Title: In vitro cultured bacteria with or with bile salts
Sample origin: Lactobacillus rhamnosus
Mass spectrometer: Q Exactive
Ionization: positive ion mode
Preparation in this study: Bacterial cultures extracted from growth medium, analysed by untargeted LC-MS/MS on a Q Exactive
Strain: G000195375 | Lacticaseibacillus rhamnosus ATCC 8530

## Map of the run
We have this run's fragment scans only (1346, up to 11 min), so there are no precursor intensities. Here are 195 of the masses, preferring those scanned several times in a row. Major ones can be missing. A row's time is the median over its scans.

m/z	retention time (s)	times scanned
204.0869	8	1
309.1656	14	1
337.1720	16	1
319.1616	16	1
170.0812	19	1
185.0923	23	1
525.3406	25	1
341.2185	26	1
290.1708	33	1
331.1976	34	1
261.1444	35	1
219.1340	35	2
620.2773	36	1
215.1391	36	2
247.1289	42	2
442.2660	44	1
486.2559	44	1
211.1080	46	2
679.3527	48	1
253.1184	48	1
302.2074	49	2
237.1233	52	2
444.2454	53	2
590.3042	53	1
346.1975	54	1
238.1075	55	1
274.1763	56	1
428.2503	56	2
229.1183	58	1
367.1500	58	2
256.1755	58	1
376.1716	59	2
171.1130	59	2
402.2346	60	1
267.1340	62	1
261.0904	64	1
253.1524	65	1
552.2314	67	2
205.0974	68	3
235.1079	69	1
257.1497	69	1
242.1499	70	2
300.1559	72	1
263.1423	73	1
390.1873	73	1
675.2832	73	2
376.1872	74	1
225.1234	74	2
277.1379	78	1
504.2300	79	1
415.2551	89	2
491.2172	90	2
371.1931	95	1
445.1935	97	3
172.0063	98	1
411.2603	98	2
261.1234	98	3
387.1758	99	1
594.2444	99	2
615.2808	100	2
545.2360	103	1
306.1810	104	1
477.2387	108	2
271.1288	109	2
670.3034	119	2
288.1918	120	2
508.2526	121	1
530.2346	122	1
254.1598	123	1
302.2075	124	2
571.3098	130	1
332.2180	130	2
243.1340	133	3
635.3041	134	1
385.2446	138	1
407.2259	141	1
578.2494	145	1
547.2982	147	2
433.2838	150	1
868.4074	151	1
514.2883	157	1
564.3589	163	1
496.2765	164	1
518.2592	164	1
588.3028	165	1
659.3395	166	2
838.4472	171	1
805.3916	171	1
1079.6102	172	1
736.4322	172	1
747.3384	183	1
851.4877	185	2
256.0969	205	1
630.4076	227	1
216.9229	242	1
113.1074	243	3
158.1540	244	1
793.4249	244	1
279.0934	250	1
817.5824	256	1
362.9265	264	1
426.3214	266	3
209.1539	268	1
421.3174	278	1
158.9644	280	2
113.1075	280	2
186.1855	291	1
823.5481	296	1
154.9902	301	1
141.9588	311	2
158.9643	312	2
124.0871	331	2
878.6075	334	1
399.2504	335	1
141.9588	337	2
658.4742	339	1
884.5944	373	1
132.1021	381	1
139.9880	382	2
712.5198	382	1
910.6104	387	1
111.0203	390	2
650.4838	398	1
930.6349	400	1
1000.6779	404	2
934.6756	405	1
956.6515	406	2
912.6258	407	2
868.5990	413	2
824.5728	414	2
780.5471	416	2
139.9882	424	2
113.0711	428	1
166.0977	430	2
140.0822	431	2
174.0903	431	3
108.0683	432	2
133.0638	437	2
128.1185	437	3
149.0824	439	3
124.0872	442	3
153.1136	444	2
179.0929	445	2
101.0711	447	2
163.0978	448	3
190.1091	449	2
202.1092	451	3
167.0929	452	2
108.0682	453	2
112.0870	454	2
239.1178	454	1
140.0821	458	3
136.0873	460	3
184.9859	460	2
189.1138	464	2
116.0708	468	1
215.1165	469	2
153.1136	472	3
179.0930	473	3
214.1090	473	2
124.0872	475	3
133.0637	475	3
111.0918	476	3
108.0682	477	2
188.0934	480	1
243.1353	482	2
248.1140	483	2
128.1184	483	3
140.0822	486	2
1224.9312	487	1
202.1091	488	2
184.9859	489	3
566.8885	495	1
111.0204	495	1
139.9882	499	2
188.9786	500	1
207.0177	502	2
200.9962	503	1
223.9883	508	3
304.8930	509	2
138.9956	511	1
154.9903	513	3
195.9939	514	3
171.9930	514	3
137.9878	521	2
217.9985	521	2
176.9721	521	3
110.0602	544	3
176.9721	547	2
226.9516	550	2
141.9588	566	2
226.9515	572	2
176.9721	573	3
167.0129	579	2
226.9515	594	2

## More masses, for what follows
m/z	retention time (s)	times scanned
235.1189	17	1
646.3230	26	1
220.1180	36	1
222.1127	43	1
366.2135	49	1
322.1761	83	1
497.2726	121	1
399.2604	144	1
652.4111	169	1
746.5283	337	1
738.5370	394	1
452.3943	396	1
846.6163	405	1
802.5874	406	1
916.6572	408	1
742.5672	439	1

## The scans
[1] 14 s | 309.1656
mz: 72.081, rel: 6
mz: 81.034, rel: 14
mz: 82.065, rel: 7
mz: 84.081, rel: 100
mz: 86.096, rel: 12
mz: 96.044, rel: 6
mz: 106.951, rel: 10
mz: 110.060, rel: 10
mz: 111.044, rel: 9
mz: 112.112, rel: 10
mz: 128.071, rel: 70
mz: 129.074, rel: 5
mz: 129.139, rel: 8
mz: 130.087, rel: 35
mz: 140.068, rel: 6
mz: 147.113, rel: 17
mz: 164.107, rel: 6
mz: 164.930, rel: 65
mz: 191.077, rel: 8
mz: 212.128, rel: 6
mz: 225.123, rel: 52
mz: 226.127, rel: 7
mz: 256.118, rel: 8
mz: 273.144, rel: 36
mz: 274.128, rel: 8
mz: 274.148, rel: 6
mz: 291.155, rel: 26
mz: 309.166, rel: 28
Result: [M+H]+ of C12H24N2O7, probably fructosyl-lysine, NC(CCCCNCC(=O)C(O)C(O)C(O)CO)C(=O)O. (p = 0.79). Likely class: Carboxylic acids and derivatives.
Structure candidates for C12H24N2O7 [M+H]+, most likely first:
  79% fructosyl-lysine, NC(CCCCNCC(=O)C(O)C(O)C(O)CO)C(=O)O
  21% other
Peak formulas, by exact mass:
  m/z 72.081 C4H10N+
  m/z 81.034 C5H5O+
  m/z 82.065 C5H8N+
  m/z 84.081 C5H10N+
  m/z 86.096 C5H12N+
  m/z 96.044 C5H6NO+
  m/z 110.060 C6H8NO+
  m/z 111.044 C6H7O2+
  m/z 112.112 C7H14N+ (C5H11NO7 lost)
  m/z 128.071 C6H10NO2+ (C6H15NO5 lost)
  m/z 129.139 C7H17N2+ (C5H8O7 lost)
  m/z 130.087 C6H12NO2+ (*CCCCC(N)C(=O)O)
  m/z 147.113 C6H15N2O2+ (*NCCCCC(N)C(=O)O)
  m/z 164.107 C10H14NO+
  m/z 212.128 C11H18NO3+
  m/z 225.123 C11H17N2O3+
  m/z 256.118 C12H18NO5+ (2 H2O + NH3 lost)
  m/z 273.144 C12H21N2O5+ (2 H2O lost)
  m/z 274.128 C12H20NO6+ (H2O + NH3 lost)
  m/z 291.155 C12H23N2O6+ (H2O lost)
  m/z 309.166 C12H25N2O7+ (precursor)

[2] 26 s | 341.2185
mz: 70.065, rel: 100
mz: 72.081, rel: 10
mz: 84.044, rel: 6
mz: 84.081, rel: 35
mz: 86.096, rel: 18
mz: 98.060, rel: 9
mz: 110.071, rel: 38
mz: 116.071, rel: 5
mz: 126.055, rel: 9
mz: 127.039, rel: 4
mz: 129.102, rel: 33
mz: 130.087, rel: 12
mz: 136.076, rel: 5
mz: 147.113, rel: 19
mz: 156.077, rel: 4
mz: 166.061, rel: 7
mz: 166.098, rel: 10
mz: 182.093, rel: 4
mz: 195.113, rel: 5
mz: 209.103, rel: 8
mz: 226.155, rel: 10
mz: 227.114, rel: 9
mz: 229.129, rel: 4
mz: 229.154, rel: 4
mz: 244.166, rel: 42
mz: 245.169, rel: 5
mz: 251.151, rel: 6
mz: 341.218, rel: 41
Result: C16H28N4O4, [M+H]+: prolylprolyllysine or an isomer (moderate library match). NCCCCC(NC(=O)C1CCCN1C(=O)C1CCCN1)C(=O)O.
Peak formulas, by exact mass:
  m/z 70.065 C4H8N+
  m/z 72.081 C4H10N+
  m/z 84.044 C4H6NO+
  m/z 84.081 C5H10N+
  m/z 86.096 C5H12N+
  m/z 98.060 C5H8NO+
  m/z 110.071 C5H8N3+
  m/z 116.071 C5H10NO2+
  m/z 126.055 C6H8NO2+
  m/z 127.039 C6H7O3+
  m/z 129.102 C6H13N2O+
  m/z 130.087 C6H12NO2+
  m/z 136.076 C8H10NO+
  m/z 147.113 C6H15N2O2+ (C10H14N2O2 lost)
  m/z 156.077 C6H10N3O2+ (C10H19NO2 lost)
  m/z 195.113 C10H15N2O2+ (C6H14N2O2 lost)
  m/z 209.103 C9H13N4O2+ (C7H16O2 lost)
  m/z 226.155 C11H20N3O2+ (C5H9NO2 lost)
  m/z 229.154 C11H21N2O3+ (C5H8N2O lost)
  m/z 244.166 C11H22N3O3+ (C5H7NO lost)
  m/z 251.151 C12H19N4O2+ (C4H10O2 lost)
  m/z 341.218 C16H29N4O4+ (precursor)

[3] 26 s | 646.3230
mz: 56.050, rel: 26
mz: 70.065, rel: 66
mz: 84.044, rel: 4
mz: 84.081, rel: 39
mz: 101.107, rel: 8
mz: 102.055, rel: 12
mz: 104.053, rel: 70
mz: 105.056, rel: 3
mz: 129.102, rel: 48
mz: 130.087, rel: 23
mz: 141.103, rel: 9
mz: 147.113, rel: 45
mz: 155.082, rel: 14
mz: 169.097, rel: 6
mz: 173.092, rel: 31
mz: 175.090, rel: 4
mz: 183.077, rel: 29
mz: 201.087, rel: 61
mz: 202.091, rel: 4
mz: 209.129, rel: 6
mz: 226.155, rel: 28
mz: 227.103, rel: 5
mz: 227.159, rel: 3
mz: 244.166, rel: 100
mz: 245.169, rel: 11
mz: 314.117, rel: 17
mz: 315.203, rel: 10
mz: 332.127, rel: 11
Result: [M+H]+ of C27H47N7O9S; a weak lead is CSCCC(NC(=O)C(C)NC(=O)C(N)CCC(=O)O)C(=O)NC(C)C(=O)N1CCCC1C(=O)NC(CCCCN)C(=O)O or something close to it. (p = 0.58). Likely class: Polypeptides.
Peak formulas, by exact mass:
  m/z 56.050 C3H6N+
  m/z 70.065 C4H8N+
  m/z 84.044 C4H6NO+
  m/z 84.081 C5H10N+
  m/z 101.107 C5H13N2+
  m/z 102.055 C4H8NO2+
  m/z 104.053 C4H10NS+
  m/z 129.102 C6H13N2O+
  m/z 130.087 C6H12NO2+
  m/z 141.103 C7H13N2O+
  m/z 147.113 C6H15N2O2+
  m/z 155.082 C7H11N2O2+
  m/z 169.097 C8H13N2O2+
  m/z 173.092 C7H13N2O3+
  m/z 175.090 C7H15N2OS+
  m/z 183.077 C8H11N2O3+
  m/z 201.087 C8H13N2O4+
  m/z 209.129 C11H17N2O2+
  m/z 226.155 C11H20N3O2+
  m/z 227.103 C10H15N2O4+
  m/z 244.166 C11H22N3O3+
  m/z 314.117 C13H20N3O4S+
  m/z 315.203 C14H27N4O4+
  m/z 332.127 C13H22N3O5S+

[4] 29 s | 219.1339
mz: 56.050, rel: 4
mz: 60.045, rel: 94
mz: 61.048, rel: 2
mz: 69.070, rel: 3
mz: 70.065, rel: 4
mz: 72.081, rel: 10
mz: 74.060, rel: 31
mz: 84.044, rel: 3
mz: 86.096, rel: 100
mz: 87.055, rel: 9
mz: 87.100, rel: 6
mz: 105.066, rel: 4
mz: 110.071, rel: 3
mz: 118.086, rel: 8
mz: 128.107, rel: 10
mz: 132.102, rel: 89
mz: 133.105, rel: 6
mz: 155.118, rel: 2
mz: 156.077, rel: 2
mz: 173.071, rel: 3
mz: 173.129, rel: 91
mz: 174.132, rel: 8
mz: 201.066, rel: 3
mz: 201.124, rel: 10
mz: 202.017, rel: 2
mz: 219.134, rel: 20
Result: Level 2: Serylleucine | C9H18N2O4 | [M+H]+ | CC(C)CC(NC(=O)C(N)CO)C(=O)O The isomer Ser-Ile (CCC(C)C(NC(=O)C(N)CO)C(=O)O) fits about as well.
Peak formulas, by exact mass:
  m/z 60.045 C2H6NO+ (C7H13NO3 lost)
  m/z 69.070 C5H9+ (C4H10N2O4 lost)
  m/z 70.065 C4H8N+ (C5H11NO4 lost)
  m/z 72.081 C4H10N+ (C5H9NO4 lost)
  m/z 74.060 C3H8NO+ (C6H11NO3 lost)
  m/z 86.096 C5H12N+ (C4H7NO4 lost)
  m/z 87.055 C3H7N2O+ (C6H12O3 lost)
  m/z 105.066 C3H9N2O2+ (C6H10O2 lost)
  m/z 128.107 C7H14NO+ (C2H5NO3 lost)
  m/z 132.102 C6H14NO2+ (C3H5NO2 lost)
  m/z 155.118 C8H15N2O+ (CH2O2 + H2O lost)
  m/z 173.129 C8H17N2O2+ (CH2O2 lost)
  m/z 201.124 C9H17N2O3+ (H2O lost)
  m/z 219.134 C9H19N2O4+ (precursor)

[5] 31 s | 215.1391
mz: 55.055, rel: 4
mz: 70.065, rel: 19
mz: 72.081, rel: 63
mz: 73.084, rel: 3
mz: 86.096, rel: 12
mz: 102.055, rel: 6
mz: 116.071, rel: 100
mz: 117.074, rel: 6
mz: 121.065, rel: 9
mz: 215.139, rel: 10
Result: [M+H]+ of Valylproline (C10H18N2O3); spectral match. CC(C)C(N)C(=O)N1CCCC1C(=O)O No standard was run, so an isomer is possible.
Peak formulas, by exact mass:
  m/z 55.055 C4H7+ (C6H12N2O3 lost)
  m/z 70.065 C4H8N+ pyrrolinium (proline/pyrrolidine immonium)
  m/z 72.081 C4H10N+ valine immonium
  m/z 86.096 C5H12N+ (C5H7NO3 lost)
  m/z 116.071 C5H10NO2+ (*N1CCCC1C(=O)O)
  m/z 215.139 C10H19N2O3+ (precursor)

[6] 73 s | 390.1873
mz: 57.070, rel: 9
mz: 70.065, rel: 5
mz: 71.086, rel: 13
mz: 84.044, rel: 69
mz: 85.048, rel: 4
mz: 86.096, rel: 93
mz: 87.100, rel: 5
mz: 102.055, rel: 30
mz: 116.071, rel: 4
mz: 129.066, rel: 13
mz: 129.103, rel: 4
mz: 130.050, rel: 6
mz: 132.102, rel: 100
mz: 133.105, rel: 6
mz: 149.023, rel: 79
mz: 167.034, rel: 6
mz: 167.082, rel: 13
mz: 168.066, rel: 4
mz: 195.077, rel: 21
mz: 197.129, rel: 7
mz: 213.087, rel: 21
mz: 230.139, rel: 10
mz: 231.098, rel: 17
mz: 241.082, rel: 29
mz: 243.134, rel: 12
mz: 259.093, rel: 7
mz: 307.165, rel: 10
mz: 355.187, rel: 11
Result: [M+H]+ of C16H27N3O8; a weak lead is Glu-Glu-Leu, CC(C)CC(NC(=O)C(CCC(=O)O)NC(=O)C(N)CCC(=O)O)C(=O)O or something close to it. (p = 0.52). Likely class: Polypeptides.
Structure candidates for C16H27N3O8 [M+H]+, most likely first:
  34% Glu-Glu-Leu, CC(C)CC(NC(=O)C(CCC(=O)O)NC(=O)C(N)CCC(=O)O)C(=O)O
  10% Glu-Glu-Ile, CCC(C)C(NC(=O)C(CCC(=O)O)NC(=O)C(N)CCC(=O)O)C(=O)O
  56% other
Peak formulas, by exact mass:
  m/z 57.070 C4H9+
  m/z 70.065 C4H8N+
  m/z 71.086 C5H11+
  m/z 84.044 C4H6NO+
  m/z 86.096 C5H12N+
  m/z 102.055 C4H8NO2+
  m/z 116.071 C5H10NO2+
  m/z 129.066 C5H9N2O2+
  m/z 130.050 C5H8NO3+
  m/z 132.102 C6H14NO2+
  m/z 149.023 C8H5O3+
  m/z 167.034 C8H7O4+
  m/z 167.082 C8H11N2O2+
  m/z 168.066 C8H10NO3+
  m/z 195.077 C9H11N2O3+ (C7H17NO5 lost)
  m/z 197.129 C10H17N2O2+ (C6H11NO6 lost)
  m/z 213.087 C9H13N2O4+ (C7H15NO4 lost)
  m/z 230.139 C11H20NO4+ (C5H8N2O4 lost)
  m/z 231.098 C9H15N2O5+ (C7H13NO3 lost)
  m/z 241.082 C10H13N2O5+ (C6H15NO3 lost)
  m/z 243.134 C11H19N2O4+ (C5H9NO4 lost)
  m/z 259.093 C10H15N2O6+ (C6H13NO2 lost)

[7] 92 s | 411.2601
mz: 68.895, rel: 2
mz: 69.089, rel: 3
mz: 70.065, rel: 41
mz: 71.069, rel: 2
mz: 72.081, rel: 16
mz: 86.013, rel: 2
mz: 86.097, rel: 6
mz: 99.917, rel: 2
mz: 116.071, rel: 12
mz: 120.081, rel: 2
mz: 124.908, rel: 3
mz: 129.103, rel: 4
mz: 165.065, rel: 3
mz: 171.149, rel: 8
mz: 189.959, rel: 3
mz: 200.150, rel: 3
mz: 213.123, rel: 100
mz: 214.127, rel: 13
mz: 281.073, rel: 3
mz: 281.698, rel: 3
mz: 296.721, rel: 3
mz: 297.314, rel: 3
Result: Likely CC(C)C(N)C(=O)NC(C(=O)N1CCCC1C(=O)N1CCCC1C(=O)O)C(C)C or a close isomer (C20H34N4O5, [M+H]+). (p = 0.74).
Peak formulas, by exact mass:
  m/z 70.065 C4H8N+
  m/z 72.081 C4H10N+
  m/z 86.097 C5H12N+
  m/z 116.071 C5H10NO2+
  m/z 129.103 C6H13N2O+
  m/z 171.149 C9H19N2O+
  m/z 213.123 C10H17N2O3+ (C10H18N2O2 lost)

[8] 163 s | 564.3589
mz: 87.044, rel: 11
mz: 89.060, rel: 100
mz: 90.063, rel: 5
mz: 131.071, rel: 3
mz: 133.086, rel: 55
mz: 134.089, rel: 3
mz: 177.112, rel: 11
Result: [M+NH4]+ of dodecaethylene glycol (C24H50O13); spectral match. OCCOCCOCCOCCOCCOCCOCCOCCOCCOCCOCCOCCO Stereochemistry is not determined. (Organic oxygen compounds > Organooxygen compounds).
Peak formulas, by exact mass:
  m/z 87.044 C4H7O2+
  m/z 89.060 C4H9O2+ (*CCOCCO)
  m/z 131.071 C6H11O3+
  m/z 133.086 C6H13O3+ (*CCOCCOCCO)
  m/z 177.112 C8H17O4+ (*CCOCCOCCOCCO)

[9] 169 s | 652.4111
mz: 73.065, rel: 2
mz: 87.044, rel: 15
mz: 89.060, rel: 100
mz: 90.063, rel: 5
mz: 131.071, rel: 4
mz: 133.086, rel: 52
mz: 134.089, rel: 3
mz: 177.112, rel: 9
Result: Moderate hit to HO-PEG14-OH, OCCOCCOCCOCCOCCOCCOCCOCCOCCOCCOCCOCCOCCOCCO; C28H58O15 as [M+NH4]+. The formula is firmer than the structure.
Peak formulas, by exact mass:
  m/z 73.065 C4H9O+
  m/z 87.044 C4H7O2+
  m/z 89.060 C4H9O2+
  m/z 131.071 C6H11O3+
  m/z 133.086 C6H13O3+
  m/z 177.112 C8H17O4+

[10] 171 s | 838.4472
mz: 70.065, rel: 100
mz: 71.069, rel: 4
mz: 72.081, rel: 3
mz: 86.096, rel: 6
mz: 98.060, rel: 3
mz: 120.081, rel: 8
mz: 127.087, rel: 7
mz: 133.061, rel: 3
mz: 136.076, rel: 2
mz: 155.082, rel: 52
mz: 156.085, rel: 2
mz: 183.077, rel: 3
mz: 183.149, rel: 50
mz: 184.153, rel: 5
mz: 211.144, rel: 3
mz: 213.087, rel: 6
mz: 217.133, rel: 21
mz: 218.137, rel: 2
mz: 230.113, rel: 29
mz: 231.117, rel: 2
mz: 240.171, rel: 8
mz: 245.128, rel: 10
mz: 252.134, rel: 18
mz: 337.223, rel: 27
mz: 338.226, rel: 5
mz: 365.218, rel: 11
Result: [M+H]+ of C41H59N9O10; a weak lead is CCC(C)C(NC(=O)C1CCCN1C(=O)CNC(=O)C1CCCN1C(=O)C(Cc1ccccc1)NC(=O)C1CCCN1)C(=O)N1CCCC1C(=O)NC(CC(N)=O)C(=O)O or something close to it. (p = 0.51).
Structure candidates for C41H59N9O10 [M+H]+, most likely first:
  42% CCC(C)C(NC(=O)C1CCCN1C(=O)CNC(=O)C1CCCN1C(=O)C(Cc1ccccc1)NC(=O)C1CCCN1)C(=O)N1CCCC1C(=O)NC(CC(N)=O)C(=O)O
  3% CC(C)CC(NC(=O)C1CCCN1C(=O)CNC(=O)C1CCCN1C(=O)C(Cc1ccccc1)NC(=O)C1CCCN1)C(=O)N1CCCC1C(=O)NC(CC(N)=O)C(=O)O (in silico)
  55% other
Peak formulas, by exact mass:
  m/z 70.065 C4H8N+
  m/z 86.096 C5H12N+
  m/z 120.081 C8H10N+
  m/z 127.087 C6H11N2O+
  m/z 155.082 C7H11N2O2+
  m/z 183.149 C10H19N2O+
  m/z 213.087 C9H13N2O4+
  m/z 217.133 C13H17N2O+
  m/z 230.113 C9H16N3O4+
  m/z 240.171 C12H22N3O2+
  m/z 245.128 C14H17N2O2+
  m/z 252.134 C12H18N3O3+

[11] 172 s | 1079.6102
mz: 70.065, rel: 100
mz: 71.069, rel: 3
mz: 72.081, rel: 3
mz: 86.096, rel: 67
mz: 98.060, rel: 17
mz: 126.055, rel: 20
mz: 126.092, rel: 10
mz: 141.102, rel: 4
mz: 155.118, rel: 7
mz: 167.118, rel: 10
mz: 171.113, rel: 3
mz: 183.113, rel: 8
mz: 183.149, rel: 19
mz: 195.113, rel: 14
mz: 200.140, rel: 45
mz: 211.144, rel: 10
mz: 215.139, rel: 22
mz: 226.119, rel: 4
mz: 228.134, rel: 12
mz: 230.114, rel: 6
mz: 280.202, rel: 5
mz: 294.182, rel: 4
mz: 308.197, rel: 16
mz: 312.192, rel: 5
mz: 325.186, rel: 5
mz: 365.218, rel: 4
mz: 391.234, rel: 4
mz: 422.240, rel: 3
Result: [M+H]+ of C49H82N12O15; a weak lead is CCC(C)C(NC(=O)C(N)CC(N)=O)C(=O)N1CCCC1C(=O)N1CCCC1C(=O)NC(CC(C)C)C(=O)NC(C(=O)NC(CCC(N)=O)C(=O)NC(C(=O)N1CCCC1C(=O)NC(C(=O)O)C(C)C)C(C)O)C(C)O or something close to it. (p = 0.52).
Structure candidates for C49H82N12O15 [M+H]+, most likely first:
  25% CCC(C)C(NC(=O)C(N)CC(N)=O)C(=O)N1CCCC1C(=O)N1CCCC1C(=O)NC(CC(C)C)C(=O)NC(C(=O)NC(CCC(N)=O)C(=O)NC(C(=O)N1CCCC1C(=O)NC(C(=O)O)C(C)C)C(C)O)C(C)O
  75% other
Peak formulas, by exact mass:
  m/z 70.065 C4H8N+
  m/z 86.096 C5H12N+
  m/z 98.060 C5H8NO+
  m/z 126.055 C6H8NO2+
  m/z 126.092 C7H12NO+
  m/z 155.118 C8H15N2O+
  m/z 167.118 C9H15N2O+
  m/z 183.113 C9H15N2O2+
  m/z 183.149 C10H19N2O+
  m/z 195.113 C10H15N2O2+
  m/z 200.140 C9H18N3O2+
  m/z 211.144 C11H19N2O2+
  m/z 215.139 C10H19N2O3+
  m/z 228.134 C10H18N3O3+
  m/z 230.114 C9H16N3O4+
  m/z 280.202 C15H26N3O2+
  m/z 308.197 C16H26N3O3+
  m/z 312.192 C15H26N3O4+
  m/z 391.234 C20H31N4O4+

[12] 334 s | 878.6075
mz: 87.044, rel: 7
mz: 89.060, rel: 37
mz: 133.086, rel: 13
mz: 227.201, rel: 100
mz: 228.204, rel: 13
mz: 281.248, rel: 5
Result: Likely CCCCCCCCCCCC(=O)OCCOCCOCCOCCOCCOCCOCCOCCOCCOCCOCCOCCOCCOCCOCCO or a close isomer (C42H84O17, [M+NH4]+). (p = 0.74). Likely class: Fatty Acyls.
Peak formulas, by exact mass:
  m/z 87.044 C4H7O2+
  m/z 89.060 C4H9O2+
  m/z 133.086 C6H13O3+
  m/z 227.201 C14H27O2+
  m/z 281.248 C18H33O2+

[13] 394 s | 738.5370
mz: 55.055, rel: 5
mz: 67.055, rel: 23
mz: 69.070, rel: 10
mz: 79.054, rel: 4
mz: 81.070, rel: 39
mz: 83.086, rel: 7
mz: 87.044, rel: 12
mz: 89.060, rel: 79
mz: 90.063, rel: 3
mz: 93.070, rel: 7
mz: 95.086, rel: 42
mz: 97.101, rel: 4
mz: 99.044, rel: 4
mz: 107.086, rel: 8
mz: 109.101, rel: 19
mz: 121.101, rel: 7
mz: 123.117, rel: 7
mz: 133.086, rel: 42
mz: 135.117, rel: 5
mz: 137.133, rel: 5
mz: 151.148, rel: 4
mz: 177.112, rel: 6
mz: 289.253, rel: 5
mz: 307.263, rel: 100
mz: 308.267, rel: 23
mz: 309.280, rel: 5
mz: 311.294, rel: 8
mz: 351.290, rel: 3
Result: [M+NH4]+ of C38H72O12; a weak lead is CCCCCC=CCC=CCCCCCCCC(=O)OCCOCCOCCOCCOCCOCCOCCOCCOCCOCCO or something close to it. (p = 0.66).
Peak formulas, by exact mass:
  m/z 55.055 C4H7+
  m/z 67.055 C5H7+
  m/z 69.070 C5H9+
  m/z 79.054 C6H7+
  m/z 81.070 C6H9+
  m/z 83.086 C6H11+
  m/z 87.044 C4H7O2+
  m/z 89.060 C4H9O2+
  m/z 93.070 C7H9+
  m/z 95.086 C7H11+
  m/z 107.086 C8H11+
  m/z 109.101 C8H13+
  m/z 121.101 C9H13+
  m/z 123.117 C9H15+
  m/z 133.086 C6H13O3+
  m/z 135.117 C10H15+
  m/z 137.133 C10H17+
  m/z 151.148 C11H19+
  m/z 177.112 C8H17O4+
  m/z 289.253 C20H33O+
  m/z 307.263 C20H35O2+
  m/z 309.280 C20H37O2+
  m/z 311.294 C20H39O2+

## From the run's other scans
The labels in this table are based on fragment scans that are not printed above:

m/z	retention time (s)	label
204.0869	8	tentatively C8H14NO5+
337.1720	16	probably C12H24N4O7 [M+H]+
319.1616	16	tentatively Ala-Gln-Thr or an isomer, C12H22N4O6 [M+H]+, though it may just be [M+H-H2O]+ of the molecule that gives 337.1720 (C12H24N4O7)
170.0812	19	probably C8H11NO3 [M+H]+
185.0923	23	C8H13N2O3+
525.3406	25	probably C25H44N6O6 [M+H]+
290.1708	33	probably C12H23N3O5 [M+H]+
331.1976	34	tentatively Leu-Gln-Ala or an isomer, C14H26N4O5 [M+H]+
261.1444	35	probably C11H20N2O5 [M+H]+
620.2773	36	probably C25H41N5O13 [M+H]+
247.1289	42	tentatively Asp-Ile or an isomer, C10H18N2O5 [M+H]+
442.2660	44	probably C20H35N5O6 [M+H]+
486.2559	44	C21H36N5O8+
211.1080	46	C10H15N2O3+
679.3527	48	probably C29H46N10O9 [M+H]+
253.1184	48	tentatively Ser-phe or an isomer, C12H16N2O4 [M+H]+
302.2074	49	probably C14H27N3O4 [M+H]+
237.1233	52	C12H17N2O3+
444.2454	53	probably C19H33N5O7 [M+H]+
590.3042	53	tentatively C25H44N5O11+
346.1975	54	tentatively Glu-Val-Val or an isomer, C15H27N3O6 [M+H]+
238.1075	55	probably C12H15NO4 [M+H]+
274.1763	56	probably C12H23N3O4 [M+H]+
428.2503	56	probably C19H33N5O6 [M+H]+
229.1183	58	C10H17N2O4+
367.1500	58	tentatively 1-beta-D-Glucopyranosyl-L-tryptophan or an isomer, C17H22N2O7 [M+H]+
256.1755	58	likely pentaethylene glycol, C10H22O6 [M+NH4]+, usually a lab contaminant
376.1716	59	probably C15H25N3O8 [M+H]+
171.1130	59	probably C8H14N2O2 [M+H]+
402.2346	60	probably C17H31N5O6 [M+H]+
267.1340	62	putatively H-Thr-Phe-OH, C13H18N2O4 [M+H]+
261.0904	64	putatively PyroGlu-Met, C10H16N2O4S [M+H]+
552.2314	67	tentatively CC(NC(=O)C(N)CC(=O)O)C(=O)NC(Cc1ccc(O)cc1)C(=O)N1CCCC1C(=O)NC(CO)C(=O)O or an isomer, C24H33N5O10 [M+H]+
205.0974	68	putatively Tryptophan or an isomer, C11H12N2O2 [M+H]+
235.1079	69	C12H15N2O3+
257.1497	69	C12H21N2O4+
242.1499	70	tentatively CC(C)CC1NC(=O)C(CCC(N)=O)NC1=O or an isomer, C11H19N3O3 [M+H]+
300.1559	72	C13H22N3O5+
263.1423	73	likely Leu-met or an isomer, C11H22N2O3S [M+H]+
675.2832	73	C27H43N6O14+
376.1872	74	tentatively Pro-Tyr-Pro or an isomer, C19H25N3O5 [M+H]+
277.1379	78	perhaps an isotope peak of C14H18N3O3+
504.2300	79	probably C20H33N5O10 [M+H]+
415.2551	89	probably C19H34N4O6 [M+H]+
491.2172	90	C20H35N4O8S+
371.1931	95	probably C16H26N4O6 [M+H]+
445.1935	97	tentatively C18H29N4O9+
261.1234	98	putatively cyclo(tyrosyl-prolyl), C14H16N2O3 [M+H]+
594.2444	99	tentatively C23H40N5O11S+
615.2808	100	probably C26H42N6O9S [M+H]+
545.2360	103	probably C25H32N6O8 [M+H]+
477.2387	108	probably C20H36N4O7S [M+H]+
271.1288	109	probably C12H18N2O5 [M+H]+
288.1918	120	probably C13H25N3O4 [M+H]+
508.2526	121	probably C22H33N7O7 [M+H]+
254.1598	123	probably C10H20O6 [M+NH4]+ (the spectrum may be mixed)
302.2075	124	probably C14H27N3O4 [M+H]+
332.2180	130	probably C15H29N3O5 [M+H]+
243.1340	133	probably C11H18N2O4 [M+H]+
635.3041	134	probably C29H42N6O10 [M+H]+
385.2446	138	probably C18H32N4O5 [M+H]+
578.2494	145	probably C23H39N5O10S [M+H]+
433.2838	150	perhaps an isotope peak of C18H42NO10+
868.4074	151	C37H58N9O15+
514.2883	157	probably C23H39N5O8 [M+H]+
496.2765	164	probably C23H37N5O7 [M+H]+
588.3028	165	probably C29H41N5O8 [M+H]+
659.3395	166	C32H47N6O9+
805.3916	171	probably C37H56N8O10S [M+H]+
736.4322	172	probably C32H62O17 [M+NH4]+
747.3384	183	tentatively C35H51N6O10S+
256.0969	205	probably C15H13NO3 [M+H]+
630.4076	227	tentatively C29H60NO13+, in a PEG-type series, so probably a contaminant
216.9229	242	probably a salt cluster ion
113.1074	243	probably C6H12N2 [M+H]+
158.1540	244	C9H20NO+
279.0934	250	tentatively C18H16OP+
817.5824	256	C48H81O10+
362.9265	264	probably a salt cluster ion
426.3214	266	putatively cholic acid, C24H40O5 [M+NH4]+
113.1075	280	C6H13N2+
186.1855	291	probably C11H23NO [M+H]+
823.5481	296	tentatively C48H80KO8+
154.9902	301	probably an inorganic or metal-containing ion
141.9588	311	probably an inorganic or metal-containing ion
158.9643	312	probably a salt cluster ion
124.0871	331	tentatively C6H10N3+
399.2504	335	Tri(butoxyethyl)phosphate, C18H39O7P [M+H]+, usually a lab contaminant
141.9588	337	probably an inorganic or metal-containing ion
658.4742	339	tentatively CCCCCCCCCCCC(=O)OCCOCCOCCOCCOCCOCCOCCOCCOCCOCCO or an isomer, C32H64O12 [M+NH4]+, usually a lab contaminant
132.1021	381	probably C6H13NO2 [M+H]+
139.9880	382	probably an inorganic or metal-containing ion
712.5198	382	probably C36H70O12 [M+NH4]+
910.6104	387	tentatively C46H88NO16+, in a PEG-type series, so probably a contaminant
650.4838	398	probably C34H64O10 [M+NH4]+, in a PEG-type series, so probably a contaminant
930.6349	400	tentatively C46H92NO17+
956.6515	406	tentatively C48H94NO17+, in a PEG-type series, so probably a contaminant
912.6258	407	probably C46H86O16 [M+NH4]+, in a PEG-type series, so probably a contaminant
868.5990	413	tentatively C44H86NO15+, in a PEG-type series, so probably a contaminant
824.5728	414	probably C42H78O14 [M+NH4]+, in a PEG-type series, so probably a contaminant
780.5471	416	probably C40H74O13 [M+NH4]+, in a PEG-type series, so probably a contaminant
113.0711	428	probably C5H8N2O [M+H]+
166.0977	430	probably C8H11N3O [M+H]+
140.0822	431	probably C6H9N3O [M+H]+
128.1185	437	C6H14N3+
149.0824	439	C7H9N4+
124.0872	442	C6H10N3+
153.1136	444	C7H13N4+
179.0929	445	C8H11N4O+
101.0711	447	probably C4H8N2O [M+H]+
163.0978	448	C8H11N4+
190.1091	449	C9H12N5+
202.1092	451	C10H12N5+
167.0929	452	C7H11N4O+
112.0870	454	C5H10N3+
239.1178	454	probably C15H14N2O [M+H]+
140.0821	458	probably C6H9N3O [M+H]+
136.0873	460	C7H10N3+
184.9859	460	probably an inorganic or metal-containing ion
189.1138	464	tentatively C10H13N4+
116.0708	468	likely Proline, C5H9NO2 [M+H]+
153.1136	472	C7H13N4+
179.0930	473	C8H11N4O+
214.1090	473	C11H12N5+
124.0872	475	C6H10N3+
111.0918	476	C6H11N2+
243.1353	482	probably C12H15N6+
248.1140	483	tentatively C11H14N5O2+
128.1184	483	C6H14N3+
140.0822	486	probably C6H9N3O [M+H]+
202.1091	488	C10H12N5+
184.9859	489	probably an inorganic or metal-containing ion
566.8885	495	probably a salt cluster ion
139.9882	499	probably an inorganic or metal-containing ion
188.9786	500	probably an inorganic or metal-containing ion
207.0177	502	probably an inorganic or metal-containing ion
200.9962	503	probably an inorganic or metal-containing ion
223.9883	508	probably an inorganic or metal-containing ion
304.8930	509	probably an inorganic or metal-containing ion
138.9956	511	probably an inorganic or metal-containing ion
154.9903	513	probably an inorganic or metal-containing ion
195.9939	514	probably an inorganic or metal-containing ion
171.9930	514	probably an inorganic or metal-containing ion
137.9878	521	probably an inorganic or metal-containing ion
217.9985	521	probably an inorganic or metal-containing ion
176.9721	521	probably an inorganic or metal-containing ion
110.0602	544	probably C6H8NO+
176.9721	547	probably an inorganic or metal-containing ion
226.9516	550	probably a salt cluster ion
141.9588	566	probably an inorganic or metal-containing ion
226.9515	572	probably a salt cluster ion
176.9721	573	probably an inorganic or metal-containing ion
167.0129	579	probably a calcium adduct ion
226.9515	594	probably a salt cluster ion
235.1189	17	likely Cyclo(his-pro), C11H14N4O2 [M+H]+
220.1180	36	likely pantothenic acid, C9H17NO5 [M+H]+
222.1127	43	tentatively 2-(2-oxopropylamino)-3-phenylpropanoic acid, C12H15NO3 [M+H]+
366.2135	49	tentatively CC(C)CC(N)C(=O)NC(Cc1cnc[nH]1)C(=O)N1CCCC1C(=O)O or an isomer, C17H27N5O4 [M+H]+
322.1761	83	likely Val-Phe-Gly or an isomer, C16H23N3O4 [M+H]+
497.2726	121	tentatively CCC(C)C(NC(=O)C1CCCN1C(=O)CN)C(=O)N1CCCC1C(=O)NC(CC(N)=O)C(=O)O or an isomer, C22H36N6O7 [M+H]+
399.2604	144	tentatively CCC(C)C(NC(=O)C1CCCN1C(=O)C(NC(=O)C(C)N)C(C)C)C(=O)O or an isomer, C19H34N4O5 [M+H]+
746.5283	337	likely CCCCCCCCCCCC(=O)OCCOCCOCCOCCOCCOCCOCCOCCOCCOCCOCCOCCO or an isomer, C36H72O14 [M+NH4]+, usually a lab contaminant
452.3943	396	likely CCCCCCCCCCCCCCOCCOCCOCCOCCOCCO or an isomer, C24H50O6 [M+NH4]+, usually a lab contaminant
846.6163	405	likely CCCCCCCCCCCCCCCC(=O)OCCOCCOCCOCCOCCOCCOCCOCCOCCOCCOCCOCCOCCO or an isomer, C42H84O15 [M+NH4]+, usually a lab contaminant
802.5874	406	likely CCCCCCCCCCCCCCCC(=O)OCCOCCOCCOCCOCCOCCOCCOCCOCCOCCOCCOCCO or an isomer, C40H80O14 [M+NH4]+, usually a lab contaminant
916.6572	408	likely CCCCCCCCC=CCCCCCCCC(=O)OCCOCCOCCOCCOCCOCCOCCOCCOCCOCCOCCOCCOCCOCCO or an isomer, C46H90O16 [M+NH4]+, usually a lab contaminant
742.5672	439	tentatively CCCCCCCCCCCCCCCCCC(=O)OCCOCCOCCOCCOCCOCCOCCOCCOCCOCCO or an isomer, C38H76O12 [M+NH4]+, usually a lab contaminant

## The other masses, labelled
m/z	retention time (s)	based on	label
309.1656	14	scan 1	likely fructosyl-lysine, C12H24N2O7 [M+H]+
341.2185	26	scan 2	tentatively prolylprolyllysine or an isomer, C16H28N4O4 [M+H]+
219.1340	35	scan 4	putatively Serylleucine or an isomer, C9H18N2O4 [M+H]+
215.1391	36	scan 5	putatively Valylproline, C10H18N2O3 [M+H]+
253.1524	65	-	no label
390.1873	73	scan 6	tentatively Glu-Glu-Leu or an isomer, C16H27N3O8 [M+H]+
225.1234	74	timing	probably [M+H-NH3]+ of the molecule that gives 242.1499 (tentatively CC(C)CC1NC(=O)C(CCC(N)=O)NC1=O or an isomer)
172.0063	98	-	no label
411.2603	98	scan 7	likely CC(C)C(N)C(=O)NC(C(=O)N1CCCC1C(=O)N1CCCC1C(=O)O)C(C)C or an isomer, C20H34N4O5 [M+H]+
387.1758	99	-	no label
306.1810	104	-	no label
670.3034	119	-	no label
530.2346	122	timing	probably [M+Na]+ of the molecule that gives 508.2526 (C22H33N7O7)
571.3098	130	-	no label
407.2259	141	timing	probably [M+Na]+ of the molecule that gives 385.2446 (C18H32N4O5)
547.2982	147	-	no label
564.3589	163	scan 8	putatively dodecaethylene glycol, C24H50O13 [M+NH4]+, usually a lab contaminant
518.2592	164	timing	probably [M+Na]+ of the molecule that gives 496.2765 (C23H37N5O7)
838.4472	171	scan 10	tentatively CCC(C)C(NC(=O)C1CCCN1C(=O)CNC(=O)C1CCCN1C(=O)C(Cc1ccccc1)NC(=O)C1CCCN1)C(=O)N1CCCC1C(=O)NC(CC(N)=O)C(=O)O or an isomer, C41H59N9O10 [M+H]+
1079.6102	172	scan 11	tentatively CCC(C)C(NC(=O)C(N)CC(N)=O)C(=O)N1CCCC1C(=O)N1CCCC1C(=O)NC(CC(C)C)C(=O)NC(C(=O)NC(CCC(N)=O)C(=O)NC(C(=O)N1CCCC1C(=O)NC(C(=O)O)C(C)C)C(C)O)C(C)O or an isomer, C49H82N12O15 [M+H]+
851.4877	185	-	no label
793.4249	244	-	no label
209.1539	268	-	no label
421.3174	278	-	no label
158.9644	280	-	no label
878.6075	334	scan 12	likely CCCCCCCCCCCC(=O)OCCOCCOCCOCCOCCOCCOCCOCCOCCOCCOCCOCCOCCOCCOCCO or an isomer, C42H84O17 [M+NH4]+, usually a lab contaminant
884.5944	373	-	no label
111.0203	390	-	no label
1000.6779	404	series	likely an ethoxylated polymer, one of a series with steps of C2H4O
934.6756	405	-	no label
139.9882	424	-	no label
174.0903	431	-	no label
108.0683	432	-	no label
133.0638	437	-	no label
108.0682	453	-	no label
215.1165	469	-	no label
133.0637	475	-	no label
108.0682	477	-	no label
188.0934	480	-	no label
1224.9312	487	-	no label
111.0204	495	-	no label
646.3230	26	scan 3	tentatively CSCCC(NC(=O)C(C)NC(=O)C(N)CCC(=O)O)C(=O)NC(C)C(=O)N1CCCC1C(=O)NC(CCCCN)C(=O)O or an isomer, C27H47N7O9S [M+H]+
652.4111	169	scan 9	tentatively HO-PEG14-OH or an isomer, C28H58O15 [M+NH4]+, usually a lab contaminant
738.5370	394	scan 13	tentatively CCCCCC=CCC=CCCCCCCCC(=O)OCCOCCOCCOCCOCCOCCOCCOCCOCCOCCO or an isomer, C38H72O12 [M+NH4]+, usually a lab contaminant

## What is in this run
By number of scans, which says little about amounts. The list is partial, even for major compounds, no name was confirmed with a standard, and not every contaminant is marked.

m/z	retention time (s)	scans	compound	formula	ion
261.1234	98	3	putatively cyclo(tyrosyl-prolyl)	C14H16N2O3	[M+H]+
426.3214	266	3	putatively cholic acid	C24H40O5	[M+NH4]+
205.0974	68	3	putatively Tryptophan or an isomer	C11H12N2O2	[M+H]+
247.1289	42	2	tentatively Asp-Ile or an isomer	C10H18N2O5	[M+H]+
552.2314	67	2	tentatively CC(NC(=O)C(N)CC(=O)O)C(=O)NC(Cc1ccc(O)cc1)C(=O)N1CCCC1C(=O)NC(CO)C(=O)O or an isomer	C24H33N5O10	[M+H]+
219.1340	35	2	putatively Serylleucine or an isomer	C9H18N2O4	[M+H]+
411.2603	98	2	likely CC(C)C(N)C(=O)NC(C(=O)N1CCCC1C(=O)N1CCCC1C(=O)O)C(C)C or an isomer	C20H34N4O5	[M+H]+
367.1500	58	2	tentatively 1-beta-D-Glucopyranosyl-L-tryptophan or an isomer	C17H22N2O7	[M+H]+
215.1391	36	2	putatively Valylproline	C10H18N2O3	[M+H]+
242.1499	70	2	tentatively CC(C)CC1NC(=O)C(CCC(N)=O)NC1=O or an isomer	C11H19N3O3	[M+H]+
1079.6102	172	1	tentatively CCC(C)C(NC(=O)C(N)CC(N)=O)C(=O)N1CCCC1C(=O)N1CCCC1C(=O)NC(CC(C)C)C(=O)NC(C(=O)NC(CCC(N)=O)C(=O)NC(C(=O)N1CCCC1C(=O)NC(C(=O)O)C(C)C)C(C)O)C(C)O or an isomer	C49H82N12O15	[M+H]+
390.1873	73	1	tentatively Glu-Glu-Leu or an isomer	C16H27N3O8	[M+H]+
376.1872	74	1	tentatively Pro-Tyr-Pro or an isomer	C19H25N3O5	[M+H]+
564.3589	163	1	putatively dodecaethylene glycol, usually a lab contaminant	C24H50O13	[M+NH4]+
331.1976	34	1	tentatively Leu-Gln-Ala or an isomer	C14H26N4O5	[M+H]+
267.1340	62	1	putatively H-Thr-Phe-OH	C13H18N2O4	[M+H]+
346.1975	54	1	tentatively Glu-Val-Val or an isomer	C15H27N3O6	[M+H]+
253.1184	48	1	tentatively Ser-phe or an isomer	C12H16N2O4	[M+H]+
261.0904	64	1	putatively PyroGlu-Met	C10H16N2O4S	[M+H]+
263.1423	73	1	likely Leu-met or an isomer	C11H22N2O3S	[M+H]+
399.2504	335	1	Tri(butoxyethyl)phosphate, usually a lab contaminant	C18H39O7P	[M+H]+
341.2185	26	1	tentatively prolylprolyllysine or an isomer	C16H28N4O4	[M+H]+
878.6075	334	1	likely CCCCCCCCCCCC(=O)OCCOCCOCCOCCOCCOCCOCCOCCOCCOCCOCCOCCOCCOCCOCCO or an isomer, usually a lab contaminant	C42H84O17	[M+NH4]+
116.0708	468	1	likely Proline	C5H9NO2	[M+H]+
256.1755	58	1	likely pentaethylene glycol, usually a lab contaminant	C10H22O6	[M+NH4]+
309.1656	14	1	likely fructosyl-lysine	C12H24N2O7	[M+H]+
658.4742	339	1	tentatively CCCCCCCCCCCC(=O)OCCOCCOCCOCCOCCOCCOCCOCCOCCOCCO or an isomer, usually a lab contaminant	C32H64O12	[M+NH4]+
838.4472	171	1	tentatively CCC(C)C(NC(=O)C1CCCN1C(=O)CNC(=O)C1CCCN1C(=O)C(Cc1ccccc1)NC(=O)C1CCCN1)C(=O)N1CCCC1C(=O)NC(CC(N)=O)C(=O)O or an isomer	C41H59N9O10	[M+H]+
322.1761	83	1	likely Val-Phe-Gly or an isomer	C16H23N3O4	[M+H]+
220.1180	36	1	likely pantothenic acid	C9H17NO5	[M+H]+
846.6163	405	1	likely CCCCCCCCCCCCCCCC(=O)OCCOCCOCCOCCOCCOCCOCCOCCOCCOCCOCCOCCOCCO or an isomer, usually a lab contaminant	C42H84O15	[M+NH4]+
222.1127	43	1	tentatively 2-(2-oxopropylamino)-3-phenylpropanoic acid	C12H15NO3	[M+H]+
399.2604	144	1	tentatively CCC(C)C(NC(=O)C1CCCN1C(=O)C(NC(=O)C(C)N)C(C)C)C(=O)O or an isomer	C19H34N4O5	[M+H]+
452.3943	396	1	likely CCCCCCCCCCCCCCOCCOCCOCCOCCOCCO or an isomer, usually a lab contaminant	C24H50O6	[M+NH4]+
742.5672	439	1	tentatively CCCCCCCCCCCCCCCCCC(=O)OCCOCCOCCOCCOCCOCCOCCOCCOCCOCCO or an isomer, usually a lab contaminant	C38H76O12	[M+NH4]+
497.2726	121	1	tentatively CCC(C)C(NC(=O)C1CCCN1C(=O)CN)C(=O)N1CCCC1C(=O)NC(CC(N)=O)C(=O)O or an isomer	C22H36N6O7	[M+H]+
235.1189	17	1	likely Cyclo(his-pro)	C11H14N4O2	[M+H]+
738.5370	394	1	tentatively CCCCCC=CCC=CCCCCCCCC(=O)OCCOCCOCCOCCOCCOCCOCCOCCOCCOCCO or an isomer, usually a lab contaminant	C38H72O12	[M+NH4]+
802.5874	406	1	likely CCCCCCCCCCCCCCCC(=O)OCCOCCOCCOCCOCCOCCOCCOCCOCCOCCOCCOCCO or an isomer, usually a lab contaminant	C40H80O14	[M+NH4]+
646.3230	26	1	tentatively CSCCC(NC(=O)C(C)NC(=O)C(N)CCC(=O)O)C(=O)NC(C)C(=O)N1CCCC1C(=O)NC(CCCCN)C(=O)O or an isomer	C27H47N7O9S	[M+H]+
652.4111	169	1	tentatively HO-PEG14-OH or an isomer, usually a lab contaminant	C28H58O15	[M+NH4]+
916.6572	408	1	likely CCCCCCCCC=CCCCCCCCC(=O)OCCOCCOCCOCCOCCOCCOCCOCCOCCOCCOCCOCCOCCOCCO or an isomer, usually a lab contaminant	C46H90O16	[M+NH4]+
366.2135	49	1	tentatively CC(C)CC(N)C(=O)NC(Cc1cnc[nH]1)C(=O)N1CCCC1C(=O)O or an isomer	C17H27N5O4	[M+H]+
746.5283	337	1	likely CCCCCCCCCCCC(=O)OCCOCCOCCOCCOCCOCCOCCOCCOCCOCCOCCOCCO or an isomer, usually a lab contaminant	C36H72O14	[M+NH4]+